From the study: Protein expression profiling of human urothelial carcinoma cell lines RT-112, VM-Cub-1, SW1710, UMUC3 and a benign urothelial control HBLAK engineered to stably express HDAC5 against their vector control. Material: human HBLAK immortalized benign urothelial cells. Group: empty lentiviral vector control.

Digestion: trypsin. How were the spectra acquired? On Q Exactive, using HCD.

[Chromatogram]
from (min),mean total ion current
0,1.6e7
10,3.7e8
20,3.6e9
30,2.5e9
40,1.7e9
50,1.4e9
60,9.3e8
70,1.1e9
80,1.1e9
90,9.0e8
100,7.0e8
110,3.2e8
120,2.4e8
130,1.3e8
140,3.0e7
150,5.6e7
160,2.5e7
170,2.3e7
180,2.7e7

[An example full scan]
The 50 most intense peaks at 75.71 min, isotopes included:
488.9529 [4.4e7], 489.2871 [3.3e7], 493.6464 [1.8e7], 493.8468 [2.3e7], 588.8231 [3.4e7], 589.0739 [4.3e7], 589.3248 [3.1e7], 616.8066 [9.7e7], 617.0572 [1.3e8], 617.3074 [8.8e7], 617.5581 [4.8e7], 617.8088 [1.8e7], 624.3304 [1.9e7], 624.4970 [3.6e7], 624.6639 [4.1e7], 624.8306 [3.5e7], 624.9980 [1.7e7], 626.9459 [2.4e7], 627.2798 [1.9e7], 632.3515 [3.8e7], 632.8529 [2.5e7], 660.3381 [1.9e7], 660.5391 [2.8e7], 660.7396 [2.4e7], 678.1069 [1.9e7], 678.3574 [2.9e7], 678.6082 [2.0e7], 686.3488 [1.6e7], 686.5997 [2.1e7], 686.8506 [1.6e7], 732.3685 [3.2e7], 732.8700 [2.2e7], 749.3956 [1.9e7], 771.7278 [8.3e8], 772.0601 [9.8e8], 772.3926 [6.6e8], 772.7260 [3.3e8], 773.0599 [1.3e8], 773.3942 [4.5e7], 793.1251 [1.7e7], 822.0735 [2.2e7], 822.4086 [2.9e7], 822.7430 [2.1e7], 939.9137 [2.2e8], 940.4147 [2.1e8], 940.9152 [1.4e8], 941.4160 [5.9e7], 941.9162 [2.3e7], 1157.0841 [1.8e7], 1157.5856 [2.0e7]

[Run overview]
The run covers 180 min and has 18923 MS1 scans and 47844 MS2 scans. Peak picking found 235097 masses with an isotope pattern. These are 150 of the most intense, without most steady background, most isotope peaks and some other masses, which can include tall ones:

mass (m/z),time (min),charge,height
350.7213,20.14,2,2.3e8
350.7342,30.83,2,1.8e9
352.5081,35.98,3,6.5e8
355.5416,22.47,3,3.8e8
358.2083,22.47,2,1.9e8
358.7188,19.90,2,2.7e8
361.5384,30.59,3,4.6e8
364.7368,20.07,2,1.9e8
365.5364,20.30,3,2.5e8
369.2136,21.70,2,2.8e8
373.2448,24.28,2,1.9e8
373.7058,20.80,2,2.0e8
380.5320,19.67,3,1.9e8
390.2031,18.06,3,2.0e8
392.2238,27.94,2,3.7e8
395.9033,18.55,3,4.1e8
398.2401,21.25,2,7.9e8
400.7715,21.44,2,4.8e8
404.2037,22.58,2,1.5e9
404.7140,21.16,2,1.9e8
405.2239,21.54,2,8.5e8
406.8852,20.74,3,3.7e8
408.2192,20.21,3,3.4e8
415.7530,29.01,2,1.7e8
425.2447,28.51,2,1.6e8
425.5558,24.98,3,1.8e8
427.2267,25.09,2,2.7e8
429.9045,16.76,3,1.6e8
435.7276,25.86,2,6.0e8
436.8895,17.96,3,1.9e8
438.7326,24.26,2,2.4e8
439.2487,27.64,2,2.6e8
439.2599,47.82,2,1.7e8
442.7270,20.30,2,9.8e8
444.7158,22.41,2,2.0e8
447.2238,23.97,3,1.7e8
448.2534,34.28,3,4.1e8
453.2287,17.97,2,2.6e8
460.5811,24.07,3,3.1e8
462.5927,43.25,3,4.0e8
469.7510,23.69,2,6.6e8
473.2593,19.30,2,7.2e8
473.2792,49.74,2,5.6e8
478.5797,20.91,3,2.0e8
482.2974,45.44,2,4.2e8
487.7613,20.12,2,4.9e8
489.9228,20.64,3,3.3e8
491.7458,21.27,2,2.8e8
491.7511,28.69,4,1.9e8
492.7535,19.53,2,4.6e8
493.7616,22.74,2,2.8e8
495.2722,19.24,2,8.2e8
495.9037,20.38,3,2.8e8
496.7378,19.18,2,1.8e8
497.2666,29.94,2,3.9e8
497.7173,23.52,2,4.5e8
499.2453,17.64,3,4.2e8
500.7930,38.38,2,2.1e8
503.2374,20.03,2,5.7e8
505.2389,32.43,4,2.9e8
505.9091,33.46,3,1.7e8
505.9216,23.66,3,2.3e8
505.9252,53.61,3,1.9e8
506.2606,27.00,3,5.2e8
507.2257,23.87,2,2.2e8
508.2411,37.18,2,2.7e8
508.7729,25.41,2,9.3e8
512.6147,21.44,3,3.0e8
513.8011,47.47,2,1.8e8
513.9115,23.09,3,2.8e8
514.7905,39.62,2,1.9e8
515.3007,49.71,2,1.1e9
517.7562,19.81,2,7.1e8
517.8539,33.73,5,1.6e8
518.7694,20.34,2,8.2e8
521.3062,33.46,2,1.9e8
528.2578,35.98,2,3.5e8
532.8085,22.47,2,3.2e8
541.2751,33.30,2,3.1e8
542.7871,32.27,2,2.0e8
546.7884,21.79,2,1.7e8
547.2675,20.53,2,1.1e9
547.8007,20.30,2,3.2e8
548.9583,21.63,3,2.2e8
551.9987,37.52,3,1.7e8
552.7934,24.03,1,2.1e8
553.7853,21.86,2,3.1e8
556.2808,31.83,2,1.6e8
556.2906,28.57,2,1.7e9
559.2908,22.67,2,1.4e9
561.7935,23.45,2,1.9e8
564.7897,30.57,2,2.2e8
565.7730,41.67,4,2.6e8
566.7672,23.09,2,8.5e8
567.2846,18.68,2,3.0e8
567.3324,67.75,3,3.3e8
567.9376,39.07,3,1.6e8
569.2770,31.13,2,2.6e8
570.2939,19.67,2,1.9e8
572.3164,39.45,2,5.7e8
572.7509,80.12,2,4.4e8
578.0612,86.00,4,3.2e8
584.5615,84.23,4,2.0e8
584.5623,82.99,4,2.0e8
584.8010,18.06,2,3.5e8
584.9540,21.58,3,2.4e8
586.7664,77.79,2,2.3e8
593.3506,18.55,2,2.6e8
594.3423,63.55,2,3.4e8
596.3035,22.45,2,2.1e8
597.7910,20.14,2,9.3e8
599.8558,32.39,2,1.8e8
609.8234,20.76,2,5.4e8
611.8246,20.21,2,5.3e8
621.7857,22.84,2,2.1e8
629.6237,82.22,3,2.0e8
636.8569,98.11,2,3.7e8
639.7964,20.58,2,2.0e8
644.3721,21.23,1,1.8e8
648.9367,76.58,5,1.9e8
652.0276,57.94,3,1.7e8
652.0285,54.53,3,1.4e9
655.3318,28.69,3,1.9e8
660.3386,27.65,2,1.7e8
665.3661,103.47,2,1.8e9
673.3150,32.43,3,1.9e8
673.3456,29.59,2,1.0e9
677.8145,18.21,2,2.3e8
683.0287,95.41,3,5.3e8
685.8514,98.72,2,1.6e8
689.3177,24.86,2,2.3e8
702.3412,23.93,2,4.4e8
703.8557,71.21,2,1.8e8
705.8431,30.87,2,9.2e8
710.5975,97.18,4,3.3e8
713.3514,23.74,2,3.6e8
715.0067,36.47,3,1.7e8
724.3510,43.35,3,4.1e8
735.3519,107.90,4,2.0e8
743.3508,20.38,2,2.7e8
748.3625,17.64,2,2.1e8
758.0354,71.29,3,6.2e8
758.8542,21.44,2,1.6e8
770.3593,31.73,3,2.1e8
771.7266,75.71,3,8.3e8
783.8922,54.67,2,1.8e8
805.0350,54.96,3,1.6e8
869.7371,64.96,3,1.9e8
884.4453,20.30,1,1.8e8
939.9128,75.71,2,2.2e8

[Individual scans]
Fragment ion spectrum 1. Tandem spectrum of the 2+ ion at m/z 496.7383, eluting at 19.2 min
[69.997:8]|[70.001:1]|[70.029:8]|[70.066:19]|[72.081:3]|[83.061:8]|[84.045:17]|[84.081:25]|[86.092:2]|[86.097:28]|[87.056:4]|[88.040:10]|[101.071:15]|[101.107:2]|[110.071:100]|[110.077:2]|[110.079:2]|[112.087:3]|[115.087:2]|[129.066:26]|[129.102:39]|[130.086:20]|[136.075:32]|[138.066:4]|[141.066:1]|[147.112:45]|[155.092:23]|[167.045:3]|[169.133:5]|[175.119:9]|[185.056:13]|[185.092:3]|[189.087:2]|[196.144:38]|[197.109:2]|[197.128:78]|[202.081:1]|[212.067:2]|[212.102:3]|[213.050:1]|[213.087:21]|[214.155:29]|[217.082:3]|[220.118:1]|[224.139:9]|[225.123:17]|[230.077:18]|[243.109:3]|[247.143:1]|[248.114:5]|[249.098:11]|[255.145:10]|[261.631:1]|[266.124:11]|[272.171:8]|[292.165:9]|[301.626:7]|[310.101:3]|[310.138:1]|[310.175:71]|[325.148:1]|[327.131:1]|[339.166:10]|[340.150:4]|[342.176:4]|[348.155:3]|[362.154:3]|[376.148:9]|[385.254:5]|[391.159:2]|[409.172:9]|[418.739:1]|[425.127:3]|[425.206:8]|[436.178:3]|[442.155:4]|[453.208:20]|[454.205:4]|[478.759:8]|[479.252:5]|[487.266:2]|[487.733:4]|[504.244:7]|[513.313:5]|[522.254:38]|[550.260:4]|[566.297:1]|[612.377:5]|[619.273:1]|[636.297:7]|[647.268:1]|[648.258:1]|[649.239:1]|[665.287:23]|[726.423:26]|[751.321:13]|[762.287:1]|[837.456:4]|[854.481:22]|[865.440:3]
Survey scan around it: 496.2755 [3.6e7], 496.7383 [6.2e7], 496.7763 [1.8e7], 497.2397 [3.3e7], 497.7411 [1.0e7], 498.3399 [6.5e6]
First choice: QIDNPDYK
Match probability: 99%
Protein: Calreticulin (CALR, P27797)
Peaks accounted for: Imm-P 70.066 | Imm-Q-NH3 84.045 | Imm-K-NH3 84.081 | Imm-L/I 86.097 | Imm-N 87.056 | Imm-D 88.040 | a(1) 101.071 | Imm-K 101.107 | y(1)-H2O 129.102 | y(1)-NH3 130.086 | Imm-Y 136.075 | y(1) 147.112 | a(2) 214.155 | b(2)-H2O 224.139 | b(2)-NH3 225.123 | y(4)++ 261.631 | y(2)-H2O 292.165 | y(5)-NH3++ 310.138 | y(2) 310.175 | int(DNP) 327.131 | b(3)-H2O 339.166 | b(3)-NH3 340.150 | int(PDY) 376.148 | y(3) 425.206 | int(DNPD) 442.155 | b(4)-H2O 453.208 | p-H2O++ 487.733 | y(4)-H2O 504.244 | y(4) 522.254 | b(5)-H2O 550.260 | y(5)-NH3 619.273 | y(5) 636.297 | b(6)-H2O 665.287 | y(6) 751.321

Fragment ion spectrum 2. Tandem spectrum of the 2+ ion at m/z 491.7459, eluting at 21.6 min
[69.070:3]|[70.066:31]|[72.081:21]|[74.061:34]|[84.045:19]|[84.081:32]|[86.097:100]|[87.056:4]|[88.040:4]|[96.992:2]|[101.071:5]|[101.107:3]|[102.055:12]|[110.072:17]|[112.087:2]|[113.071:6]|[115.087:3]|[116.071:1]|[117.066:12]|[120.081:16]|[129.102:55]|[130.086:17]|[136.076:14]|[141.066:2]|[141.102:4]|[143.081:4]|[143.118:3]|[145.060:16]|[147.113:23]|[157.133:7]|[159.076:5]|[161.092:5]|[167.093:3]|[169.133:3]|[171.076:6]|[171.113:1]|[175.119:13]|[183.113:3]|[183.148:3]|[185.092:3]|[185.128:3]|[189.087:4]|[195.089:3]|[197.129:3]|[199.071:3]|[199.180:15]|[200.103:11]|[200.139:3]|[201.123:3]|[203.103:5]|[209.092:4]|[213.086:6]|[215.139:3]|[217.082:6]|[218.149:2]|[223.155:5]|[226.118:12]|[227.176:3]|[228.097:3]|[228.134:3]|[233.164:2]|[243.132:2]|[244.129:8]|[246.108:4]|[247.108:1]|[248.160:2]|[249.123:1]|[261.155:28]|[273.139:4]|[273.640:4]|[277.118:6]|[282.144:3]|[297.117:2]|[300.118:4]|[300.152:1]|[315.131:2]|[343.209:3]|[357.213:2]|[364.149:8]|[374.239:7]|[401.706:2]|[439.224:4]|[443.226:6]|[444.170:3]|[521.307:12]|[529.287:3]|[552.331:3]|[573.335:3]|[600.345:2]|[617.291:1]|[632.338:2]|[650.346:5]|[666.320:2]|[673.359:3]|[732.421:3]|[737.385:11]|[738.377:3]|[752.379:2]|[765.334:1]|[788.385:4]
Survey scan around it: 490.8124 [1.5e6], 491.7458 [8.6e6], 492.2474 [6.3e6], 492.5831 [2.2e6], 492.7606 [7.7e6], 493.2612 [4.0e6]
First choice: SGTSEFLNK
Match probability: 99%
Protein: Endoplasmin (HSP90B1, P14625)
Peaks accounted for: Imm-T 74.061 | Imm-E-H2O 84.045 | Imm-K-NH3 84.081 | Imm-L/I 86.097 | Imm-N 87.056 | Imm-K 101.107 | Imm-E 102.055 | a(2) 117.066 | Imm-F 120.081 | y(1)-H2O 129.102 | y(1)-NH3 130.086 | b(2) 145.060 | y(1) 147.113 | b(3)-H2O 228.097 | y(2)-NH3 244.129 | b(3) 246.108 | y(2) 261.155 | b(4)-H2O 315.131 | y(3)-NH3 357.213 | int(SEF) 364.149 | y(3) 374.239 | y(8)-H2O++ 439.224 | b(5)-H2O 444.170 | y(4) 521.307 | y(5)-H2O 632.338 | y(5) 650.346 | y(6) 737.385

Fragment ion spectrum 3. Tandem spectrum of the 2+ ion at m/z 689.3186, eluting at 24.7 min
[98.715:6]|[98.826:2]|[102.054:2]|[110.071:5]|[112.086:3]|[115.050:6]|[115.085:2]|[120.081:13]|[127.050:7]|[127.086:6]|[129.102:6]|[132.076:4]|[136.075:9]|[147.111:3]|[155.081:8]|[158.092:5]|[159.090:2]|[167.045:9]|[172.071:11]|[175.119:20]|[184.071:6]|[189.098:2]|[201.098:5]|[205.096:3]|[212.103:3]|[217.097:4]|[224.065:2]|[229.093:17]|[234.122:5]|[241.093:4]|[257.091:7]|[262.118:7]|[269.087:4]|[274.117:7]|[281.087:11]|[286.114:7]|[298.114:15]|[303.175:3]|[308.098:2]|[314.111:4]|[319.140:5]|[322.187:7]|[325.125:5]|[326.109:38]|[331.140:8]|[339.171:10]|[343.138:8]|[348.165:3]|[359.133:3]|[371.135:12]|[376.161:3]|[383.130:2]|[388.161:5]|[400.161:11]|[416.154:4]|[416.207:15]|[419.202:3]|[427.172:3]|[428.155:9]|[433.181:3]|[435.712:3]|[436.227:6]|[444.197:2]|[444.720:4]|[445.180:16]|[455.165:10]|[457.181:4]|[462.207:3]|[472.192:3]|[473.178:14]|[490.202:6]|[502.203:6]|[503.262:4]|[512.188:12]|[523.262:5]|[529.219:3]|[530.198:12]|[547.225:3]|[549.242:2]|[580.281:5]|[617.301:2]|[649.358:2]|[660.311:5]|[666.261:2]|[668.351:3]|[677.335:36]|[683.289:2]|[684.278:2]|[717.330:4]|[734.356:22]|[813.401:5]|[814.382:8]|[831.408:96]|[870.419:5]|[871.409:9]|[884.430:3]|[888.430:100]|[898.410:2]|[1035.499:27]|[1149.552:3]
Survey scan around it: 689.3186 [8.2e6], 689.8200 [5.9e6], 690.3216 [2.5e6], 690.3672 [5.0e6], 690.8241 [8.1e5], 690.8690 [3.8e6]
First choice: GGGGNFGPGPGSNFR
Match probability: 99%
Protein: Heterogeneous nuclear ribonucleoproteins A2/B1 (HNRNPA2B1, P22626)
Peaks accounted for: Imm-R-NH3 112.086 | b(2) 115.050 | Imm-F 120.081 | int(GP-CO) 127.086 | int(GP) 155.081 | y(1)-NH3 158.092 | b(3) 172.071 | y(1) 175.119 | a(4) 201.098 | int(FG) 205.096 | int(GPG) 212.103 | b(4) 229.093 | int(NF-CO) 234.122 | int(NF) 262.118 | int(GGGN) 286.114 | int(GNF) 319.140 | y(2) 322.187 | b(5)-H2O 325.125 | b(5)-NH3 326.109 | b(5) 343.138 | int(GGNF) 376.161 | y(8)++ 416.207 | y(3)-NH3 419.202 | y(9)-H2O++ 435.712 | y(3) 436.227 | y(9)++ 444.720 | a(6) 462.207 | b(6)-H2O 472.192 | b(6)-NH3 473.178 | b(6) 490.202 | y(4) 523.262 | b(7)-H2O 529.219 | b(7)-NH3 530.198 | b(7) 547.225 | y(5) 580.281 | y(6)-NH3 660.311 | y(6) 677.335 | b(9)-H2O 683.289 | b(9)-NH3 684.278 | y(7)-NH3 717.330 | y(7) 734.356 | y(8)-H2O 813.401 | y(8)-NH3 814.382 | y(8) 831.408 | y(9)-H2O 870.419 | y(9)-NH3 871.409 | y(9) 888.430 | y(10) 1035.499

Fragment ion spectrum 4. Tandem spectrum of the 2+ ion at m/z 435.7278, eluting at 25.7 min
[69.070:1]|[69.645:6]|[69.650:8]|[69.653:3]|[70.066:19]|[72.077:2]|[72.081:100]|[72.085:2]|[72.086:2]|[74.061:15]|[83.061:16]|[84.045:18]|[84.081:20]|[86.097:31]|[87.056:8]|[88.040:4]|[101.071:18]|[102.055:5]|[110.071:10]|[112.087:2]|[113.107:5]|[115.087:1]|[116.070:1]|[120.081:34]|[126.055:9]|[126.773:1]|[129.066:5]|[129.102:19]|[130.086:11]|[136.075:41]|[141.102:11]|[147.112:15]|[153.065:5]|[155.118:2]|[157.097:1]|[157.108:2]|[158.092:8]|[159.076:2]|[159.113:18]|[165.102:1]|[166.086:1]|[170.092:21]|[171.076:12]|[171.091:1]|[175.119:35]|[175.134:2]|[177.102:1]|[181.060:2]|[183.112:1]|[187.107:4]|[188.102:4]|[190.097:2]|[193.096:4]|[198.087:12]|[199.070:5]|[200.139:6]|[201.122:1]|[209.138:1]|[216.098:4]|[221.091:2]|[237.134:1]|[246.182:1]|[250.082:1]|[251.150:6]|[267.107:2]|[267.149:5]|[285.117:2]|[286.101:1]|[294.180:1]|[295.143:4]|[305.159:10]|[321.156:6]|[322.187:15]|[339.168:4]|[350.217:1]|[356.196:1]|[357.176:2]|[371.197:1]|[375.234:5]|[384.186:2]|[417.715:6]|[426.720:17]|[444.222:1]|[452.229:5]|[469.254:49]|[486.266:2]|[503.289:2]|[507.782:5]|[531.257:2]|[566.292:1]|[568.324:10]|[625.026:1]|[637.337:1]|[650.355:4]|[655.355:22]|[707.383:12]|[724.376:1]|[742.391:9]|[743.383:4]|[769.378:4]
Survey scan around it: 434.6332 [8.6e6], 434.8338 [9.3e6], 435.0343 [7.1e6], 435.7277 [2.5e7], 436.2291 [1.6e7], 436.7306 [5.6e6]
First choice: YGFQSLR
Match probability: 98%
Protein: Prenylcysteine oxidase 1 (PCYOX1, Q9UHG3)
Peaks accounted for: Imm-Q-NH3 84.045 | Imm-L/I 86.097 | Imm-Q 101.071 | Imm-R-NH3 112.087 | Imm-F 120.081 | Imm-Y 136.075 | y(1)-H2O 157.108 | y(1)-NH3 158.092 | y(1) 175.119 | a(2) 193.096 | b(2) 221.091 | y(3) 375.234 | p-H2O++ 426.720 | y(4)-NH3 486.266 | y(4) 503.289 | y(5) 650.355 | y(6) 707.383

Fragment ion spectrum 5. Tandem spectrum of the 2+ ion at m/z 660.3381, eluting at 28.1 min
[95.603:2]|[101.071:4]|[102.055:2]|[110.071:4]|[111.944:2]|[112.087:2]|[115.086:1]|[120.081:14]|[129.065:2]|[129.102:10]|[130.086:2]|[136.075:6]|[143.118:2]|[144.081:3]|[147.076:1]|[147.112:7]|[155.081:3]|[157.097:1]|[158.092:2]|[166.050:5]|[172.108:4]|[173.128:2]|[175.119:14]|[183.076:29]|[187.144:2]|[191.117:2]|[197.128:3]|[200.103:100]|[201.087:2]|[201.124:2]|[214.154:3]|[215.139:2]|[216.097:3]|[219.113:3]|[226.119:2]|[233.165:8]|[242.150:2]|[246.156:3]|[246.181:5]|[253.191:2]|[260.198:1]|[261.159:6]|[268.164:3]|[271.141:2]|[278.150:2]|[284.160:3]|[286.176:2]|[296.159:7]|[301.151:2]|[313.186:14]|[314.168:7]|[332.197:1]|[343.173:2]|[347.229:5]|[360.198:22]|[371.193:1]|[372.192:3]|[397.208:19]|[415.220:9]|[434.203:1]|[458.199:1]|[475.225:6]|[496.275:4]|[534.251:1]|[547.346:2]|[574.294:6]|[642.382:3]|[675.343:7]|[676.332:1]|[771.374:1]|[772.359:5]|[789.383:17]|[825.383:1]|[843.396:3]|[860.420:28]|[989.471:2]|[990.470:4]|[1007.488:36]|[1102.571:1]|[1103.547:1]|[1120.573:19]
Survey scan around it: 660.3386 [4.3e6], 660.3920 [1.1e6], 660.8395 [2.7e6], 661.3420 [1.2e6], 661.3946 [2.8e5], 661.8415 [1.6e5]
First choice: AQIFANTVDNAR
Match probability: 99%
Protein: Keratin, type I cytoskeletal 18 (KRT18, P05783) (or a close relative)
Peaks accounted for: Imm-Q 101.071 | Imm-R-NH3 112.087 | Imm-F 120.081 | y(1)-NH3 158.092 | a(2) 172.108 | int(TV-CO) 173.128 | y(1) 175.119 | b(2)-NH3 183.076 | int(FA-CO) 191.117 | b(2) 200.103 | int(TV) 201.124 | int(QI-CO) 214.154 | int(NT) 216.097 | int(FA) 219.113 | int(IF-CO) 233.165 | int(QI) 242.150 | y(2) 246.156 | int(IF) 261.159 | b(3)-NH3 296.159 | b(3) 313.186 | int(IFA) 332.197 | y(3)-NH3 343.173 | y(3) 360.198 | int(FANT) 434.203 | y(4)-NH3 458.199 | y(4) 475.225 | y(5) 574.294 | y(6) 675.343 | y(7)-H2O 771.374 | y(7)-NH3 772.359 | y(7) 789.383 | y(8)-NH3 843.396 | y(8) 860.420 | y(9)-H2O 989.471 | y(9)-NH3 990.470 | y(9) 1007.488 | y(10)-H2O 1102.571 | y(10)-NH3 1103.547 | y(10) 1120.573

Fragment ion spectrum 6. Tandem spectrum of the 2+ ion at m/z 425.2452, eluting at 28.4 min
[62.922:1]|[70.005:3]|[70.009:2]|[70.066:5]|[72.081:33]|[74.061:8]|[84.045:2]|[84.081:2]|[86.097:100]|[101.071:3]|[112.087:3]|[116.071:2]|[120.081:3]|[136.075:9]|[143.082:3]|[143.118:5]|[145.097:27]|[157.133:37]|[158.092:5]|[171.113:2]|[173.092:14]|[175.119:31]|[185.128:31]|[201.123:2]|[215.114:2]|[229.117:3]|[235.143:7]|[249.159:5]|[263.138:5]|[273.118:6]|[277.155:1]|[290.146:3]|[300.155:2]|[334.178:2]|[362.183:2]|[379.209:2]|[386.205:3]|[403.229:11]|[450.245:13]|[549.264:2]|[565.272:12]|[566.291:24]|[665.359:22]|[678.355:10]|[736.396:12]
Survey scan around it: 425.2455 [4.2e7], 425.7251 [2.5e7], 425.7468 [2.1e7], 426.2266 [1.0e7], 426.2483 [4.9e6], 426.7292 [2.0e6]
First choice: LAVYIDR
Match probability: 99%
Protein: Prelamin-A/C (LMNA, P02545)
Peaks accounted for: Imm-V 72.081 | Imm-L/I 86.097 | Imm-R-NH3 112.087 | Imm-Y 136.075 | int(AV-CO) 143.118 | a(2) 157.133 | y(1)-NH3 158.092 | int(AV) 171.113 | y(1) 175.119 | b(2) 185.128 | int(ID-CO) 201.123 | int(ID) 229.117 | int(VY-CO) 235.143 | int(YI-CO) 249.159 | int(VY) 263.138 | y(2)-NH3 273.118 | int(YI) 277.155 | y(2) 290.146 | int(AVY) 334.178 | y(3)-NH3 386.205 | y(3) 403.229 | y(4)-NH3 549.264 | y(4) 566.291 | y(5) 665.359 | y(6) 736.396

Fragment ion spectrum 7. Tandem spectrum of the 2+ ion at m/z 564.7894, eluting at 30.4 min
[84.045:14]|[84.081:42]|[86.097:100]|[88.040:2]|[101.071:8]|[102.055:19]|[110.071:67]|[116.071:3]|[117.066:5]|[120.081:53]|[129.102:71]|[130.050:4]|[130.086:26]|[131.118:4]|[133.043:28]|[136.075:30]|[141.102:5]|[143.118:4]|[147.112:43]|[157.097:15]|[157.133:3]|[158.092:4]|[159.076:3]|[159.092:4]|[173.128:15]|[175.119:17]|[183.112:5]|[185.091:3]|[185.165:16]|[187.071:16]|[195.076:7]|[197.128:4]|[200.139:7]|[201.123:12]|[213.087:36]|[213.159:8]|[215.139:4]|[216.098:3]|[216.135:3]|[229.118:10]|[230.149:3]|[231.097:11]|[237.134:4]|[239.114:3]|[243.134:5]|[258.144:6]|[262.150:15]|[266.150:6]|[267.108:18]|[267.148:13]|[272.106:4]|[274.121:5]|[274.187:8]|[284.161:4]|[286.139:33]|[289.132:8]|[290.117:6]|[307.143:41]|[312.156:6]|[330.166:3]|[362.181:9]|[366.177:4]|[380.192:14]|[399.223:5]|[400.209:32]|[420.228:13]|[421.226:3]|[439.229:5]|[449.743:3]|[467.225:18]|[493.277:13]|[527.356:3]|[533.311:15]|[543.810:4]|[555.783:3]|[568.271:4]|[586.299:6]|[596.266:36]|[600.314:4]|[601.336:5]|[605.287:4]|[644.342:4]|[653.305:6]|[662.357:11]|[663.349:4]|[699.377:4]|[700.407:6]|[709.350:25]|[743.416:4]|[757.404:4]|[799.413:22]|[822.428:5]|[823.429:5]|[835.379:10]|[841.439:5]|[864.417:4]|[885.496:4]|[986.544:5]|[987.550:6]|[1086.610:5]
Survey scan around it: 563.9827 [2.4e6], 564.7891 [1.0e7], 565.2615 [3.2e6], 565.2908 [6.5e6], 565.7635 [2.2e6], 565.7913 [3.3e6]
First choice: (+42.01)-STVHEILC(+57.02)K
Match probability: 99%
Protein: Annexin A2 (ANXA2, P07355) (or a close relative)
Peaks accounted for: Imm-E-H2O 84.045 | Imm-K-NH3 84.081 | Imm-L/I 86.097 | a(1) 102.055 | Imm-H 110.071 | y(1)-H2O 129.102 | b(1) 130.050 | y(1)-NH3 130.086 | Imm-C(cam) 133.043 | y(1) 147.112 | int(TV-CO) 173.128 | int(TV-H2O) 183.112 | int(TV) 201.123 | b(2)-H2O 213.087 | int(EI-CO) 215.139 | b(2) 231.097 | int(VH) 237.134 | int(HE-CO) 239.114 | int(EI) 243.134 | int(HE) 267.108 | int(LC(+57.02)) 274.121 | y(2)-H2O 289.132 | y(2)-NH3 290.117 | y(2) 307.143 | b(3)-H2O 312.156 | b(3) 330.166 | int(HEI-H2O) 362.181 | int(VHE) 366.177 | int(HEI) 380.192 | y(6)++ 400.209 | y(3) 420.228 | a(4) 439.229 | y(7)++ 449.743 | b(4) 467.225 | int(HEIL) 493.277 | y(4) 533.311 | p-H2O++ 555.783 | a(5) 568.271 | b(5) 596.266 | y(5)-H2O 644.342 | y(5) 662.357 | b(6) 709.350 | y(6) 799.413 | b(7) 822.428 | b(7) 13C 823.429

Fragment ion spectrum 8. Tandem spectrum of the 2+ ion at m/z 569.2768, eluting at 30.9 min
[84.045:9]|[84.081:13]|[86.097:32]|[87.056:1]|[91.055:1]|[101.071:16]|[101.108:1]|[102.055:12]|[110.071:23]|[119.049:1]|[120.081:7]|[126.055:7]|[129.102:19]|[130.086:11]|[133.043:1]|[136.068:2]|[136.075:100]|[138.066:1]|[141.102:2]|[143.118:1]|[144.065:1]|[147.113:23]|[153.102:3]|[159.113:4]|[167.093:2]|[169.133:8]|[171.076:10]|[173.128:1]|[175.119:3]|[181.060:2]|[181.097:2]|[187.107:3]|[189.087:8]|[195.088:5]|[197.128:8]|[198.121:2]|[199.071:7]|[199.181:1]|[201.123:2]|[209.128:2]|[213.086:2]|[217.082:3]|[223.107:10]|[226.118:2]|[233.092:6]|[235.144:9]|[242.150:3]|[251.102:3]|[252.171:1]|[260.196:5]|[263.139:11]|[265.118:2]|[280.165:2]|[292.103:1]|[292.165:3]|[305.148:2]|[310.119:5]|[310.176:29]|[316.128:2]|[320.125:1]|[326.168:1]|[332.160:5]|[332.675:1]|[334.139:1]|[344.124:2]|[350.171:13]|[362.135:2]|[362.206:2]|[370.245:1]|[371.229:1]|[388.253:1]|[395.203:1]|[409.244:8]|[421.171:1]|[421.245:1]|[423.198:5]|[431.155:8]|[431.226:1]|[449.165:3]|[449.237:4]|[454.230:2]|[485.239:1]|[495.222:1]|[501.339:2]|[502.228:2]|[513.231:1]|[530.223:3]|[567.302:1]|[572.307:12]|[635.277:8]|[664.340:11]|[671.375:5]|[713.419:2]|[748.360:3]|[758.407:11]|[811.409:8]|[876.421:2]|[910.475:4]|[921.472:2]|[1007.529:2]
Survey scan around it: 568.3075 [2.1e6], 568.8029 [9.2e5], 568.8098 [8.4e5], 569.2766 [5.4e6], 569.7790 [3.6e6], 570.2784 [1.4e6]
First choice: ESYSVYVYK
Match probability: 99%
Protein: Histone H2B type 1-D (H2BC5, P58876) (or a close relative)
Peaks accounted for: Imm-E-H2O 84.045 | Imm-K-NH3 84.081 | Imm-K 101.108 | a(1) 102.055 | y(1)-H2O 129.102 | y(1)-NH3 130.086 | Imm-Y 136.075 | y(1) 147.113 | a(2) 189.087 | b(2)-H2O 199.071 | b(2) 217.082 | y(2)-H2O 292.165 | y(2) 310.176 | int(YSV-H2O) 332.160 | int(YSV) 350.171 | b(3)-H2O 362.135 | int(VYV) 362.206 | y(3) 409.244 | b(4)-H2O 449.165 | int(SVYV) 449.237 | int(YSVY) 513.231 | y(4) 572.307 | y(5) 671.375 | y(6) 758.407 | y(7) 921.472
Probably co-isolated: HGDLPDIQIK/2 at m/z 568.31, with b(2) 195.088 | y(2) 260.196 | y(3) 388.253 | b(4) 423.198 | y(4) 501.339 | b(6) 635.277 | y(6) 713.419 | b(7) 748.360 | b(8) 876.421

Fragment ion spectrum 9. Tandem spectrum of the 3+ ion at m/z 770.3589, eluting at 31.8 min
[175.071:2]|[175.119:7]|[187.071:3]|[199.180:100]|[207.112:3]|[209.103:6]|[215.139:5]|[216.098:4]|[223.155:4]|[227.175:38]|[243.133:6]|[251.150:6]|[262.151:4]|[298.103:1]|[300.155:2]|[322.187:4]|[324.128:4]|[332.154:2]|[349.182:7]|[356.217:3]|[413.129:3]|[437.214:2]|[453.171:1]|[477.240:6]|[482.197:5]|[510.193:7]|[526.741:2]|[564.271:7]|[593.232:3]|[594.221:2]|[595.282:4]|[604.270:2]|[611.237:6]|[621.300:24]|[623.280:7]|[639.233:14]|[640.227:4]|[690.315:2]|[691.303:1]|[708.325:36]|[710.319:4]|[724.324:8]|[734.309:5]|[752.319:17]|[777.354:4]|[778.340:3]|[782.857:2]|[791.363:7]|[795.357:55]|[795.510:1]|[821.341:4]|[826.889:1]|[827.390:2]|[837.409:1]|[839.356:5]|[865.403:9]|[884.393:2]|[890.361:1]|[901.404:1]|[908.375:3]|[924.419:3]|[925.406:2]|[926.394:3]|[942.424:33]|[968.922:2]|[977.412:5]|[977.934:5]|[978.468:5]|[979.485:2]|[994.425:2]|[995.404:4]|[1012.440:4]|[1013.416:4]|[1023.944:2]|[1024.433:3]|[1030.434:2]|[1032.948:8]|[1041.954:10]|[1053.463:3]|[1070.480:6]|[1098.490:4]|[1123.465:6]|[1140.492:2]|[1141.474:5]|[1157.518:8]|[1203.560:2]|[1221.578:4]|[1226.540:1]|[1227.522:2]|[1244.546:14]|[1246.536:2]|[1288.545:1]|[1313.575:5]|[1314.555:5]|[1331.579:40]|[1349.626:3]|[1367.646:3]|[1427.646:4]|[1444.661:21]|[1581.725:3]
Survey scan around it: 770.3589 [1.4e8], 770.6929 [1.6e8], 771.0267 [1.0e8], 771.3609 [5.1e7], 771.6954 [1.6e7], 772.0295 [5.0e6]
First choice: LLEGEDAHLSSSQFSSGSQSSR
Match probability: 99%
Protein: Keratin, type I cytoskeletal 14 (KRT14, P02533) (or a close relative), a common contaminant
Peaks accounted for: int(SS) 175.071 | y(1) 175.119 | int(EG) 187.071 | a(2) 199.180 | int(AH) 209.103 | int(LE-CO) 215.139 | int(SQ) 216.098 | int(HL-CO) 223.155 | b(2) 227.175 | int(LE) 243.133 | int(HL) 251.150 | y(2) 262.151 | int(LEG) 300.155 | int(AHL) 322.187 | int(DAH) 324.128 | y(3)-NH3 332.154 | y(3) 349.182 | b(3) 356.217 | int(DAHL) 437.214 | int(EDAH) 453.171 | y(4) 477.240 | y(10)-H2O++ 526.741 | y(5) 564.271 | y(6)-NH3 604.270 | y(6) 621.300 | y(7)-H2O 690.315 | y(7)-NH3 691.303 | y(7) 708.325 | y(8)-H2O 777.354 | y(15)-NH3++ 782.857 | y(15)++ 791.363 | y(8) 795.357 | y(16)++ 826.889 | y(16)++ 13C 827.390 | a(8) 837.409 | b(8) 865.403 | y(17)++ 884.393 | y(9)-H2O 924.419 | y(9)-NH3 925.406 | y(9) 942.424 | y(19)-NH3++ 968.922 | y(20)-H2O++ 1032.948 | y(20)++ 1041.954 | y(10)-NH3 1053.463 | y(10) 1070.480 | y(21)++ 1098.490 | y(11)-NH3 1140.492 | y(11) 1157.518 | b(12)-H2O 1221.578 | y(12)-H2O 1226.540 | y(12)-NH3 1227.522 | y(12) 1244.546 | y(13)-H2O 1313.575 | y(13)-NH3 1314.555 | y(13) 1331.579 | b(13)-H2O 1349.626 | b(13) 1367.646 | y(14)-NH3 1427.646 | y(14) 1444.661 | y(15) 1581.725

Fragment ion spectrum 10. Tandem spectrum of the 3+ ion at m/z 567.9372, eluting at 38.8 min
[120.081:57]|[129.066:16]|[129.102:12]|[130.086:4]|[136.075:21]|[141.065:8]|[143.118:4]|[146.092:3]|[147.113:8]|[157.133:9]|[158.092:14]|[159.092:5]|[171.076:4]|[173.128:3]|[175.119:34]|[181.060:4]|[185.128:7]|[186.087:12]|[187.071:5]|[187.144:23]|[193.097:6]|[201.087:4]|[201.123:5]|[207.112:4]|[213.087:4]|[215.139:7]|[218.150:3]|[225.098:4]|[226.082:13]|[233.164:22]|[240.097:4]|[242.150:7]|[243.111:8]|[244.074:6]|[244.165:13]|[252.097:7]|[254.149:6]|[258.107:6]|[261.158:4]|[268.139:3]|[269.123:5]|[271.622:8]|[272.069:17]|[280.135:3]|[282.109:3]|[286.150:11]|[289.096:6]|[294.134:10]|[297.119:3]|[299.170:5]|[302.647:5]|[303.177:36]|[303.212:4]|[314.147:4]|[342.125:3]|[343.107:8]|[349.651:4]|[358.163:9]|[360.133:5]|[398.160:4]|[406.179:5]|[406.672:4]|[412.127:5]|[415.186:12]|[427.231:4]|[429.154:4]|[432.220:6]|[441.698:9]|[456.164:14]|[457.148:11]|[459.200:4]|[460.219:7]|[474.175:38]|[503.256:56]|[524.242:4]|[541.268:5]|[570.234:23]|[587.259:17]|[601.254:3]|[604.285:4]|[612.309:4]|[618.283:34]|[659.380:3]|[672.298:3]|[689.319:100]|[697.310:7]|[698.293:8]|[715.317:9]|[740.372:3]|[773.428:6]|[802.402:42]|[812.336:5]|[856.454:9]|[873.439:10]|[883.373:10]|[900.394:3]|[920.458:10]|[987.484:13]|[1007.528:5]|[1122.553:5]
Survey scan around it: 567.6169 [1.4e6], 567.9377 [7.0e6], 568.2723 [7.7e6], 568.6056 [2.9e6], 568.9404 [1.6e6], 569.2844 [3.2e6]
First choice: QC(+57.02)ANLQNAIADAEQR
Match probability: 99%
Protein: Keratin, type II cytoskeletal 5 (KRT5, P13647) (or a close relative), a common contaminant
Peaks accounted for: int(AI-CO) 157.133 | y(1)-NH3 158.092 | y(1) 175.119 | int(AI) 185.128 | int(AN) 186.087 | int(AD) 187.071 | int(AE) 201.087 | int(EQ-H2O) 240.097 | int(LQ) 242.150 | int(EQ) 258.107 | b(2)-NH3 272.069 | y(2)-NH3 286.150 | b(2) 289.096 | int(ANL) 299.170 | y(2) 303.177 | int(QNA) 314.147 | b(3)-H2O 342.125 | b(3)-NH3 343.107 | b(3) 360.133 | int(ANLQ) 427.231 | y(3) 432.220 | b(4)-H2O 456.164 | b(4)-NH3 457.148 | int(C(+57.02)ANL) 459.200 | b(4) 474.175 | y(4) 503.256 | b(5)-NH3 570.234 | b(5) 587.259 | y(5)-NH3 601.254 | y(5) 618.283 | y(6)-NH3 672.298 | y(6) 689.319 | b(6)-H2O 697.310 | b(6)-NH3 698.293 | b(6) 715.317 | y(7) 802.402 | b(7)-NH3 812.336 | y(8) 873.439 | b(8)-NH3 883.373 | b(8) 900.394 | y(9) 987.484

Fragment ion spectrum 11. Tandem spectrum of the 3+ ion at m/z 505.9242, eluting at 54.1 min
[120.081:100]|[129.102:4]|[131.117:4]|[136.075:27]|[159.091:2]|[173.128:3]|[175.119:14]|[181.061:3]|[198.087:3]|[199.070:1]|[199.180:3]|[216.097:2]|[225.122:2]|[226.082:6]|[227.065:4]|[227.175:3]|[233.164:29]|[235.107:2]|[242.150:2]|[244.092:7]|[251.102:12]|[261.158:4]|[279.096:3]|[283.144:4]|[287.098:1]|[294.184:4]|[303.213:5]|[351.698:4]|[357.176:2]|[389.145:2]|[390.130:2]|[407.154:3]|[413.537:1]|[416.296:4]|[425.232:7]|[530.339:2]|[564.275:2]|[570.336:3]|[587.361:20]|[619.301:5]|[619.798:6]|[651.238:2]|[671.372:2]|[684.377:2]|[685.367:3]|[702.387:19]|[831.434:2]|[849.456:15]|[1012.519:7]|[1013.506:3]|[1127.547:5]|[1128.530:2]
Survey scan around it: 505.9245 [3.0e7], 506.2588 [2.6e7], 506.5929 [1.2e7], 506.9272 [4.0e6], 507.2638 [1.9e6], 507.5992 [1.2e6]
First choice: FLQDYFDGNLKR
Match probability: 99%
Protein: Protein disulfide-isomerase A3 (PDIA3, P30101)
Peaks accounted for: Imm-F 120.081 | Imm-Y 136.075 | y(1) 175.119 | int(QD-CO) 216.097 | a(2) 233.164 | int(LQ) 242.150 | int(QD) 244.092 | int(DY-CO) 251.102 | b(2) 261.158 | int(DY) 279.096 | int(DGN) 287.098 | y(5)++ 294.184 | y(2) 303.213 | y(6)++ 351.698 | int(LQD) 357.176 | int(QDY) 407.154 | y(3) 416.296 | y(7)++ 425.232 | y(4) 530.339 | y(9)++ 564.275 | y(5)-NH3 570.336 | y(5) 587.361 | y(10)-H2O++ 619.301 | y(10)-NH3++ 619.798 | y(6)-H2O 684.377 | y(6)-NH3 685.367 | y(6) 702.387 | y(7) 849.456 | y(8) 1012.519 | y(9) 1127.547

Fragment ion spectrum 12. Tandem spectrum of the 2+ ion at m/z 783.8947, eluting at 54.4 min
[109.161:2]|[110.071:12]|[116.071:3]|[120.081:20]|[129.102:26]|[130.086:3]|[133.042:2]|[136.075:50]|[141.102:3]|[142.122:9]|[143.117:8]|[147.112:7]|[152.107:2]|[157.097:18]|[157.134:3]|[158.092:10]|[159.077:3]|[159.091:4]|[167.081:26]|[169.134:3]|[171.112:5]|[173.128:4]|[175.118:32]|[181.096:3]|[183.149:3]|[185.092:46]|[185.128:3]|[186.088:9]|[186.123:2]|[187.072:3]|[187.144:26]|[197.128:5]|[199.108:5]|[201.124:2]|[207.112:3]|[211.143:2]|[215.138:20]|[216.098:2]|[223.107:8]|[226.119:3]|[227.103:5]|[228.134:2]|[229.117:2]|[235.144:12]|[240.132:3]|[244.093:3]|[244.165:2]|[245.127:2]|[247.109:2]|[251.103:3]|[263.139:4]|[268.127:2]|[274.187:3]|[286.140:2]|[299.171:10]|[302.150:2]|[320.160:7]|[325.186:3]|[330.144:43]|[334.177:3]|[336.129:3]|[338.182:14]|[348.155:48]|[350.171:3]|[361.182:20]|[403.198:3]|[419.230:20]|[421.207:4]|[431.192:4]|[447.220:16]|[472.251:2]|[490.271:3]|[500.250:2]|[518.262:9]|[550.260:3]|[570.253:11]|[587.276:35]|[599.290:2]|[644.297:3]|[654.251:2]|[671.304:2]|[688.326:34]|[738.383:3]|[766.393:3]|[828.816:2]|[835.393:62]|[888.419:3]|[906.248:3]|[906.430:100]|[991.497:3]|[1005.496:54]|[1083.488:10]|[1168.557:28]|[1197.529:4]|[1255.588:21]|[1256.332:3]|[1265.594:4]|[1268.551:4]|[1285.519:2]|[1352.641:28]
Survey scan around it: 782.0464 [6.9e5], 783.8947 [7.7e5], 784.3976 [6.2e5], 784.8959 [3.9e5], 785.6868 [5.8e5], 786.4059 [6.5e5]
First choice: ITPSYVAFTPEGER
Match probability: 99%
Protein: Endoplasmic reticulum chaperone BiP (HSPA5, P11021)
Peaks accounted for: Imm-F 120.081 | Imm-Y 136.075 | int(VA-CO) 143.117 | int(PS-CO) 157.097 | y(1)-NH3 158.092 | int(EG-CO) 159.077 | int(PS-H2O) 167.081 | int(VA) 171.112 | y(1) 175.118 | int(TP-H2O) 181.096 | int(PS) 185.092 | int(EG) 187.072 | a(2) 187.144 | b(2)-H2O 197.128 | int(TP) 199.108 | b(2) 215.138 | int(SY-CO) 223.107 | int(PE) 227.103 | int(YV-CO) 235.144 | int(SY) 251.103 | int(YV) 263.139 | int(TPS-H2O) 268.127 | int(TPS) 286.140 | int(AFT-H2O) 302.150 | int(AFT) 320.160 | int(PSY-H2O) 330.144 | int(YVA) 334.177 | int(PSY) 348.155 | int(SYV) 350.171 | y(3) 361.182 | int(VAFT) 419.230 | int(SYVA) 421.207 | int(PSYV) 447.220 | int(PSYVA) 518.262 | y(5)-NH3 570.253 | y(5) 587.276 | y(6)-NH3 671.304 | y(6) 688.326 | y(7) 835.393 | y(8)-H2O 888.419 | y(8) 906.430 | y(9) 1005.496 | y(10) 1168.557 | y(11) 1255.588 | y(12) 1352.641

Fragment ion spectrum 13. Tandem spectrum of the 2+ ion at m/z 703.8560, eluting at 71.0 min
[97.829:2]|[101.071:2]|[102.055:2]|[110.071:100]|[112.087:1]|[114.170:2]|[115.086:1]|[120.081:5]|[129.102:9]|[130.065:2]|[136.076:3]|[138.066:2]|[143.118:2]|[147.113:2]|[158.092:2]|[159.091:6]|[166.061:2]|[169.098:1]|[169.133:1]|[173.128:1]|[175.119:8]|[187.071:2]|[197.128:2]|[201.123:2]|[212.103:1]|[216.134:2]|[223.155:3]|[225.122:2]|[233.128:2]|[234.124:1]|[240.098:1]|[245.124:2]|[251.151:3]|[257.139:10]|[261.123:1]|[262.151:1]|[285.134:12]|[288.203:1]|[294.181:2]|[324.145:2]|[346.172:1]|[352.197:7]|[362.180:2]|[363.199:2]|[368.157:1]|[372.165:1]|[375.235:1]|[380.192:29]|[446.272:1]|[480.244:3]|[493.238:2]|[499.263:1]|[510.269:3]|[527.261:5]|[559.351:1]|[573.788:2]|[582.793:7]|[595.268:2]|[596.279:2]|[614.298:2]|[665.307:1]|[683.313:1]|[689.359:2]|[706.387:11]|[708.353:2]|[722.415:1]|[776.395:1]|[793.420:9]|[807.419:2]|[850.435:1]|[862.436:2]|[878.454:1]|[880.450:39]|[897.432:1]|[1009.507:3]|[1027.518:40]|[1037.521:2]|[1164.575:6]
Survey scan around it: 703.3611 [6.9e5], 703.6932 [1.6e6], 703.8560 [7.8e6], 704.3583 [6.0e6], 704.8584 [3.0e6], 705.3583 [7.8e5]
First choice: (+42.01)-SIHFSSPVFTSR
Match probability: 99%
Protein: Keratin, type II cytoskeletal 7 (KRT7, P08729) (or a close relative)
Peaks accounted for: a(1) 102.055 | Imm-H 110.071 | Imm-R-NH3 112.087 | Imm-F 120.081 | y(1)-NH3 158.092 | int(PV-CO) 169.133 | y(1) 175.119 | int(PV) 197.128 | int(IH-CO) 223.155 | b(2)-H2O 225.122 | y(2)-NH3 245.124 | int(IH) 251.151 | int(HF-CO) 257.139 | y(2) 262.151 | int(HF) 285.134 | y(3)-NH3 346.172 | a(3) 352.197 | b(3)-H2O 362.180 | y(3) 363.199 | int(HFS) 372.165 | b(3) 380.192 | y(4)-NH3 493.238 | a(4) 499.263 | y(4) 510.269 | b(4) 527.261 | y(10)-H2O++ 573.788 | y(10)++ 582.793 | b(5)-H2O 596.279 | b(5) 614.298 | b(6)-H2O 683.313 | y(6)-NH3 689.359 | y(6) 706.387 | y(7)-NH3 776.395 | y(7) 793.420 | y(8)-H2O 862.436 | y(8) 880.450 | y(9)-H2O 1009.507 | y(9) 1027.518 | y(10) 1164.575

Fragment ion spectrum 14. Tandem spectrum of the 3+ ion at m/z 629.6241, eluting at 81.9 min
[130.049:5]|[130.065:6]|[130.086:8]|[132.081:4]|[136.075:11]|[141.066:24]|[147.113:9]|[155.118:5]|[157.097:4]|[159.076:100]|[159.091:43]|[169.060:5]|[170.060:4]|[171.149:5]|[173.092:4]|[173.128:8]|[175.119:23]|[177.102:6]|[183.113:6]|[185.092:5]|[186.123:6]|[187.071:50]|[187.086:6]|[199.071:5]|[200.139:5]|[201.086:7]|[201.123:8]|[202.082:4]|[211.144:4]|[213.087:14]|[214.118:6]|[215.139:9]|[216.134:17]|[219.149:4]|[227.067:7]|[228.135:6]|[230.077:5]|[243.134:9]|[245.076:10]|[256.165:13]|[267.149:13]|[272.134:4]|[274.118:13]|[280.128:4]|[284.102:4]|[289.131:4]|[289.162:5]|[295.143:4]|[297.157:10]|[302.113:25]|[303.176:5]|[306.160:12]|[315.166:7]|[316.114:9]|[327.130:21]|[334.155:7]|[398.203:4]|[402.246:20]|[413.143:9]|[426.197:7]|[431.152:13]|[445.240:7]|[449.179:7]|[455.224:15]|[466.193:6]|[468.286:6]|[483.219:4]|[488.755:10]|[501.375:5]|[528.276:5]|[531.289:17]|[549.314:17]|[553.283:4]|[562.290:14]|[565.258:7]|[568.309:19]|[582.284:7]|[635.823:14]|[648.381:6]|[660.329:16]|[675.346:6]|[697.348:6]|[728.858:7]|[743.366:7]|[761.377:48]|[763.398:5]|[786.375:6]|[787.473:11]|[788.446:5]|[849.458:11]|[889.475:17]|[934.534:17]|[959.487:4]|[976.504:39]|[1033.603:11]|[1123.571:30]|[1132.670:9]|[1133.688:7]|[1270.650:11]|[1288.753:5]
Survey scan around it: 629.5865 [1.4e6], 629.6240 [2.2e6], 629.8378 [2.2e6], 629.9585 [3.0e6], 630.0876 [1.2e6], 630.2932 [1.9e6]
First choice: DAEDWFFSKTEELNR
Match probability: 99%
Protein: Keratin, type I cytoskeletal 17 (KRT17, Q04695) (or a close relative), a common contaminant
Peaks accounted for: a(2) 159.076 | Imm-W 159.091 | b(2)-H2O 169.060 | int(AE-CO) 173.092 | y(1) 175.119 | b(2) 187.071 | int(LN-CO) 200.139 | int(AE) 201.086 | int(EL-CO) 215.139 | int(SK) 216.134 | int(ED-H2O) 227.067 | int(LN) 228.135 | int(EL) 243.134 | int(ED) 245.076 | int(FF-CO) 267.149 | y(2)-NH3 272.134 | int(DW-CO) 274.118 | y(2) 289.162 | int(FF) 295.143 | int(DW) 302.113 | int(WF-CO) 306.160 | b(3) 316.114 | int(WF) 334.155 | y(3) 402.246 | int(EDW-H2O) 413.143 | int(EDW) 431.152 | y(7)++ 445.240 | int(DWF) 449.179 | y(8)++ 488.755 | y(4) 531.289 | y(9)-H2O++ 553.283 | y(9)++ 562.290 | y(10)++ 635.823 | y(5) 660.329 | y(11)++ 728.858 | y(6)-H2O 743.366 | y(6) 761.377 | y(12)++ 786.375 | y(7) 889.475 | y(8)-NH3 959.487 | y(8) 976.504 | y(9) 1123.571 | y(10) 1270.650

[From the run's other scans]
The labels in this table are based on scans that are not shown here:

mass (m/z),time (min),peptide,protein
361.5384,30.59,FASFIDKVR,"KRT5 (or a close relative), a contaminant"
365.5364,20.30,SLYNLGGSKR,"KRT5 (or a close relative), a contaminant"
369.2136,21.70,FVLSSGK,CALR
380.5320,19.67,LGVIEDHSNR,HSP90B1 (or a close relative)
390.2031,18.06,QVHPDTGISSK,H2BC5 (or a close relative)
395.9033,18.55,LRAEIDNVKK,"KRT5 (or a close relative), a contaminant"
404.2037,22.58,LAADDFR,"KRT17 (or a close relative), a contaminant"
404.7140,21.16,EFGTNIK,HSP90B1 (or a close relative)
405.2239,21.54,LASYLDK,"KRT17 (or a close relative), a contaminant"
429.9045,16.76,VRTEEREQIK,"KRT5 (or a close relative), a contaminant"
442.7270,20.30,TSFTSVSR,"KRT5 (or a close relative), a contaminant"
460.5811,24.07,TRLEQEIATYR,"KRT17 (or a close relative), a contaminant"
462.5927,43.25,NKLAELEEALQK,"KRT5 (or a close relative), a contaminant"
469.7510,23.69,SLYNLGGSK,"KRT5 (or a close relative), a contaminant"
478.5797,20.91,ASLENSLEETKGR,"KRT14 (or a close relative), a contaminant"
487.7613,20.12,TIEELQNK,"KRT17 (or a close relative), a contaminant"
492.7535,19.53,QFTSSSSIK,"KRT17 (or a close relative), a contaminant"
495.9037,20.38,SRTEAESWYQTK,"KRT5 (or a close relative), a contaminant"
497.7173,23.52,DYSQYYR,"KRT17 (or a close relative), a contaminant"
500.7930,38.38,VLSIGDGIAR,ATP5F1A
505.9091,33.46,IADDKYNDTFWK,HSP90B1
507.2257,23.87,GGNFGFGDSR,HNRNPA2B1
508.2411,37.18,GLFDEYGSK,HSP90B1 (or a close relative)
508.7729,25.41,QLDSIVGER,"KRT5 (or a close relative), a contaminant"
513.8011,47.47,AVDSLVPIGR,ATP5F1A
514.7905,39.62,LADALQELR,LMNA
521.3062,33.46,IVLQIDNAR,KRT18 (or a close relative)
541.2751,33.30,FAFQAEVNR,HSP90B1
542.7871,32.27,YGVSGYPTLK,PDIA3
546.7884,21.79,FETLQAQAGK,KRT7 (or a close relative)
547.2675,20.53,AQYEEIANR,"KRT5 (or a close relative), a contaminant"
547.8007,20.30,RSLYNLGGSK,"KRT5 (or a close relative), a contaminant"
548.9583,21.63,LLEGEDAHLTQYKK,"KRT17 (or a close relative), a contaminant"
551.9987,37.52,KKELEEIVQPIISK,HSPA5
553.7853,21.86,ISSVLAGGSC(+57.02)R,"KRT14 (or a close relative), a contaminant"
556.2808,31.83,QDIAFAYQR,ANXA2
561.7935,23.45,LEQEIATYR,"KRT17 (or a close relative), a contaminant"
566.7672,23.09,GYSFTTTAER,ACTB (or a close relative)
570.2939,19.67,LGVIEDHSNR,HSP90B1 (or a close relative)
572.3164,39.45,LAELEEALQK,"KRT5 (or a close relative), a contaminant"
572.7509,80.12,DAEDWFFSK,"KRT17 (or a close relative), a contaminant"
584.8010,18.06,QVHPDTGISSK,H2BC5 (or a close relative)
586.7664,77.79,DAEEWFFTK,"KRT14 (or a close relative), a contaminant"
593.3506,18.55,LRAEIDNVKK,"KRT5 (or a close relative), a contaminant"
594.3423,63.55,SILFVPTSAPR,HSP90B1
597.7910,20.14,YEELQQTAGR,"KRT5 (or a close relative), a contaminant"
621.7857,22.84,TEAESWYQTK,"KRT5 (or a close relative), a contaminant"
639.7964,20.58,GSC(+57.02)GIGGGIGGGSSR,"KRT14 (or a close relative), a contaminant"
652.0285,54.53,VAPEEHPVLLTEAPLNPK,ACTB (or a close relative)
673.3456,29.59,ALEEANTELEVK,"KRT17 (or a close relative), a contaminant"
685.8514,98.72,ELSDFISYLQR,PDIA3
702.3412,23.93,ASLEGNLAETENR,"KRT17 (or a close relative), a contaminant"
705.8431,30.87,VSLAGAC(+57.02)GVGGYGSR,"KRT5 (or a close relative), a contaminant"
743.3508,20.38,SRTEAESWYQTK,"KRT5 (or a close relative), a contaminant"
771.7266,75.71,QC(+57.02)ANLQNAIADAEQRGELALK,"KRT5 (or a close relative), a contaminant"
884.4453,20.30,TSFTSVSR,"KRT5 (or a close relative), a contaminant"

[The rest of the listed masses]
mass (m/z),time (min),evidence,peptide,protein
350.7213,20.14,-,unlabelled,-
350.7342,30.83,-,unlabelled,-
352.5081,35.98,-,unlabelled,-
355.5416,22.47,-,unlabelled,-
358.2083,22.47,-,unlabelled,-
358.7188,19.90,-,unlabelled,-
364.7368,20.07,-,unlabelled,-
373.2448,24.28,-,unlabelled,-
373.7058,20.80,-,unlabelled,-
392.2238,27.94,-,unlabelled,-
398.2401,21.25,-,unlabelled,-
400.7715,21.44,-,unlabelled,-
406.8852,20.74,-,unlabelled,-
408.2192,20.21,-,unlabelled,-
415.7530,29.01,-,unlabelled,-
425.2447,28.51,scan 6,LAVYIDR,LMNA
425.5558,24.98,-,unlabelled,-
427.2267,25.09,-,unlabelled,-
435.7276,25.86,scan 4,YGFQSLR,PCYOX1
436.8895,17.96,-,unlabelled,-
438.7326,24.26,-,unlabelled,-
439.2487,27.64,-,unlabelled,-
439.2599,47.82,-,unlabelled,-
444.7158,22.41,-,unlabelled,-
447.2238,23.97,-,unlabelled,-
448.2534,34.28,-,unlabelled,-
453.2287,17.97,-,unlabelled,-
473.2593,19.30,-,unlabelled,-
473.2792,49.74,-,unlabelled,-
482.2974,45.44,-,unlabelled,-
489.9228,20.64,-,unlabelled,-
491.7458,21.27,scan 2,SGTSEFLNK,HSP90B1
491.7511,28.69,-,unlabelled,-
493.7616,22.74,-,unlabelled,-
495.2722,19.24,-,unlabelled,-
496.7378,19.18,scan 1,QIDNPDYK,CALR
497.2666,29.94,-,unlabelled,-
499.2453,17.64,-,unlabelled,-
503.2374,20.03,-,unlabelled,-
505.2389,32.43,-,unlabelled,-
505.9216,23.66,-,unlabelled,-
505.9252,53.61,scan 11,FLQDYFDGNLKR,PDIA3
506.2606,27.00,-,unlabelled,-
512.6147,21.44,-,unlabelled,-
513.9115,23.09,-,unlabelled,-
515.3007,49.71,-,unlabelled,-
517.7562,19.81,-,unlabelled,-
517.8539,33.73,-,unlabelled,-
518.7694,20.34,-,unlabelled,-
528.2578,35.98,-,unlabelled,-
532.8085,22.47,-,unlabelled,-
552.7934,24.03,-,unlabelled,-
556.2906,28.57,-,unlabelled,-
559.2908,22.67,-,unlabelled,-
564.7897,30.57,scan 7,(+42.01)-STVHEILC(+57.02)K,ANXA2 (or a close relative)
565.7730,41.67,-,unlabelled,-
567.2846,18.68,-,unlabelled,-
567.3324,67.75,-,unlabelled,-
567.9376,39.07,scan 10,QC(+57.02)ANLQNAIADAEQR,"KRT5 (or a close relative), a contaminant"
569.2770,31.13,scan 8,ESYSVYVYK,H2BC5 (or a close relative)
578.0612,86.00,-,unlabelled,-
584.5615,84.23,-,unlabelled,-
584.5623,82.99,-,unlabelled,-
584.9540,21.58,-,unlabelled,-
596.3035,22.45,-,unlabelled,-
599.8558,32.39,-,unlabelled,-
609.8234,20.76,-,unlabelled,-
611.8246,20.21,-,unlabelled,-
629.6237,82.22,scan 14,DAEDWFFSKTEELNR,"KRT17 (or a close relative), a contaminant"
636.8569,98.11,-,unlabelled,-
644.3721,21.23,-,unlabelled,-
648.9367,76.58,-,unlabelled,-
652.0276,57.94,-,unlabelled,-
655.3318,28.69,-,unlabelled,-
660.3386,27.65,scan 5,AQIFANTVDNAR,KRT18 (or a close relative)
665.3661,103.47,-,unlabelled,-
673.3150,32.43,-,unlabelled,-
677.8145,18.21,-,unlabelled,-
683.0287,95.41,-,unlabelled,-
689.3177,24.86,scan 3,GGGGNFGPGPGSNFR,HNRNPA2B1
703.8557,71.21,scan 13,(+42.01)-SIHFSSPVFTSR,KRT7 (or a close relative)
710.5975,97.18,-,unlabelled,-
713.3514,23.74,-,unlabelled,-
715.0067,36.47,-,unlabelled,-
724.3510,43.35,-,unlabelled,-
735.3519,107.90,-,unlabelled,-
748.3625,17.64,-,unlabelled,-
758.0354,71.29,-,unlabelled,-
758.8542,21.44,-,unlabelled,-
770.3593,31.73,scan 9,LLEGEDAHLSSSQFSSGSQSSR,"KRT14 (or a close relative), a contaminant"
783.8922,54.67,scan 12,ITPSYVAFTPEGER,HSPA5
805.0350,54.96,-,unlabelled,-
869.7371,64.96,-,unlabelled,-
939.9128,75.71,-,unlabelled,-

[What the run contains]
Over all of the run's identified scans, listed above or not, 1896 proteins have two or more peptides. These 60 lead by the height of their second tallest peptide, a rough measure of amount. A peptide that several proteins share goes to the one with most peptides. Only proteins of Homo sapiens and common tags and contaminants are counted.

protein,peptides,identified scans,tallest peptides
"Keratin, type II cytoskeletal 5 (KRT5, P13647), a common contaminant",61,238,1.6e9 1.3e9 1.1e9
"Actin, cytoplasmic 1 (ACTB, P60709)",28,97,1.4e9 1.1e9 9.7e8
"Keratin, type I cytoskeletal 17 (KRT17, Q04695), a common contaminant",49,169,1.5e9 1.0e9 8.5e8
"Histone H2B type 1-D (H2BC5, P58876) (or a close relative)",10,29,1.4e9 3.5e8 2.6e8
"Endoplasmin (HSP90B1, P14625)",48,109,3.4e8 3.1e8 2.9e8
"Keratin, type I cytoskeletal 14 (KRT14, P02533), a common contaminant",26,63,4.4e8 3.1e8 2.3e8
"Histone H2A type 1-D (H2AC7, P20671) (or a close relative)",6,20,6.5e8 3.0e8 9.9e7
"Heterogeneous nuclear ribonucleoproteins A2/B1 (HNRNPA2B1, P22626)",23,51,2.3e8 2.2e8 1.4e8
"Endoplasmic reticulum chaperone BiP (HSPA5, P11021)",43,112,2.1e8 2.0e8 1.8e8
"Protein disulfide-isomerase A3 (PDIA3, P30101)",36,73,2.0e8 1.9e8 1.9e8
"Prelamin-A/C (LMNA, P02545)",38,65,2.0e8 1.9e8 1.6e8
"ATP synthase F(1) complex subunit alpha, mitochondrial (ATP5F1A, P25705)",31,56,2.1e8 1.8e8 1.3e8
"Calreticulin (CALR, P27797)",23,37,2.8e8 1.8e8 1.2e8
"Keratin, type II cytoskeletal 7 (KRT7, P08729)",31,52,1.8e8 1.7e8 1.4e8
"Keratin, type I cytoskeletal 18 (KRT18, P05783)",28,39,1.9e8 1.7e8 1.4e8
"Annexin A2 (ANXA2, P07355)",26,53,2.2e8 1.6e8 1.4e8
"Protein disulfide-isomerase (P4HB, P07237)",33,70,1.5e8 1.4e8 1.1e8
"Histone H3.3 (H3-3A, P84243)",6,6,2.4e8 1.4e8 8.0e7
"Protein disulfide-isomerase A4 (PDIA4, P13667)",43,61,1.5e8 1.3e8 1.1e8
"ATP synthase F(1) complex subunit beta, mitochondrial (ATP5F1B, P06576)",24,57,1.6e8 1.3e8 1.2e8
"ADP/ATP translocase 2 (SLC25A5, P05141)",18,32,1.6e8 1.3e8 8.6e7
"Protein disulfide-isomerase A6 (PDIA6, Q15084)",23,41,1.2e8 1.2e8 6.7e7
"Heterogeneous nuclear ribonucleoprotein A1 (HNRNPA1, P09651)",25,45,1.0e8 9.8e7 9.7e7
"Peptidyl-prolyl cis-trans isomerase B (PPIB, P23284)",14,29,1.3e8 9.7e7 9.6e7
"Heterogeneous nuclear ribonucleoprotein D0 (HNRNPD, Q14103)",15,30,1.3e8 9.5e7 6.4e7
"Heterogeneous nuclear ribonucleoproteins C1/C2 (HNRNPC, P07910)",17,38,1.2e8 9.2e7 5.8e7
"Galectin-1 (LGALS1, P09382)",8,14,1.0e8 9.0e7 8.8e7
"Non-selective voltage-gated ion channel VDAC1 (VDAC1, P21796)",21,36,1.0e8 8.9e7 8.1e7
"Plectin (PLEC, Q15149)",238,413,9.1e7 8.7e7 8.5e7
"Keratin, type II cytoskeletal 8 (KRT8, P05787)",14,23,8.5e7 8.1e7 6.6e7
"60 kDa heat shock protein, mitochondrial (HSPD1, P10809)",37,69,9.7e7 8.0e7 7.4e7
"Calnexin (CANX, P27824)",15,25,1.2e8 8.0e7 5.4e7
"Heterogeneous nuclear ribonucleoprotein K (HNRNPK, P61978)",16,47,8.6e7 7.9e7 5.3e7
"Histone H4 (H4C1, P62805)",10,16,1.1e8 7.2e7 4.1e7
"Cathepsin D (CTSD, P07339)",13,22,7.9e7 6.9e7 4.0e7
"Stress-70 protein, mitochondrial (HSPA9, P38646)",25,47,6.9e7 6.8e7 5.9e7
"Aminopeptidase N (ANPEP, P15144)",33,45,1.0e8 6.5e7 3.8e7
"Thrombospondin-1 (THBS1, P07996)",36,53,7.1e7 6.4e7 6.3e7
"Nucleolin (NCL, P19338)",20,30,6.7e7 6.4e7 6.3e7
"Neutral alpha-glucosidase AB (GANAB, Q14697)",35,47,8.8e7 6.3e7 5.1e7
"Splicing factor, proline- and glutamine-rich (SFPQ, P23246)",14,21,1.3e8 6.2e7 5.6e7
"Glyceraldehyde-3-phosphate dehydrogenase (GAPDH, P04406)",16,33,1.2e8 6.1e7 5.2e7
"Ras-related protein Rab-1A (RAB1A, P62820)",12,22,8.0e7 5.9e7 2.7e7
"Amino acid transporter heavy chain SLC3A2 (SLC3A2, P08195)",23,45,9.4e7 5.8e7 5.6e7
"Malate dehydrogenase, mitochondrial (MDH2, P40926)",13,25,5.7e7 5.6e7 5.5e7
"Trifunctional enzyme subunit beta, mitochondrial (HADHB, P55084)",11,15,6.2e7 5.4e7 2.6e7
"Heterogeneous nuclear ribonucleoprotein U (HNRNPU, Q00839)",22,27,5.5e7 5.1e7 4.7e7
"Heat shock cognate 71 kDa protein (HSPA8, P11142)",22,33,6.1e7 5.0e7 4.5e7
"Elongation factor 1-alpha 1 (EEF1A1, P68104) (or a close relative)",15,19,8.6e7 4.8e7 3.8e7
"Reticulon-4 (RTN4, Q9NQC3)",8,15,4.9e7 4.7e7 2.9e7
"Alpha-actinin-1 (ACTN1, P12814)",33,49,5.1e7 4.6e7 4.0e7
"Cytoskeleton-associated protein 4 (CKAP4, Q07065)",28,43,7.9e7 4.6e7 3.7e7
"Prohibitin-2 (PHB2, Q99623)",15,28,4.7e7 4.6e7 4.2e7
"Cathepsin B (CTSB, P07858)",11,15,5.2e7 4.6e7 1.8e7
"Prohibitin 1 (PHB1, P35232)",15,27,4.9e7 4.5e7 3.6e7
"Hypoxia up-regulated protein 1 (HYOU1, Q9Y4L1)",32,46,5.1e7 4.4e7 2.8e7
"Polypyrimidine tract-binding protein 1 (PTBP1, P26599)",16,30,4.6e7 4.4e7 3.3e7
"Heterogeneous nuclear ribonucleoprotein H (HNRNPH1, P31943)",11,27,4.9e7 4.4e7 4.2e7
"Thioredoxin-dependent peroxide reductase, mitochondrial (PRDX3, P30048)",10,16,4.6e7 4.4e7 4.0e7
"Keratin, type II cytoskeletal 6A (KRT6A, P02538), a common contaminant",20,27,4.9e7 4.2e7 4.0e7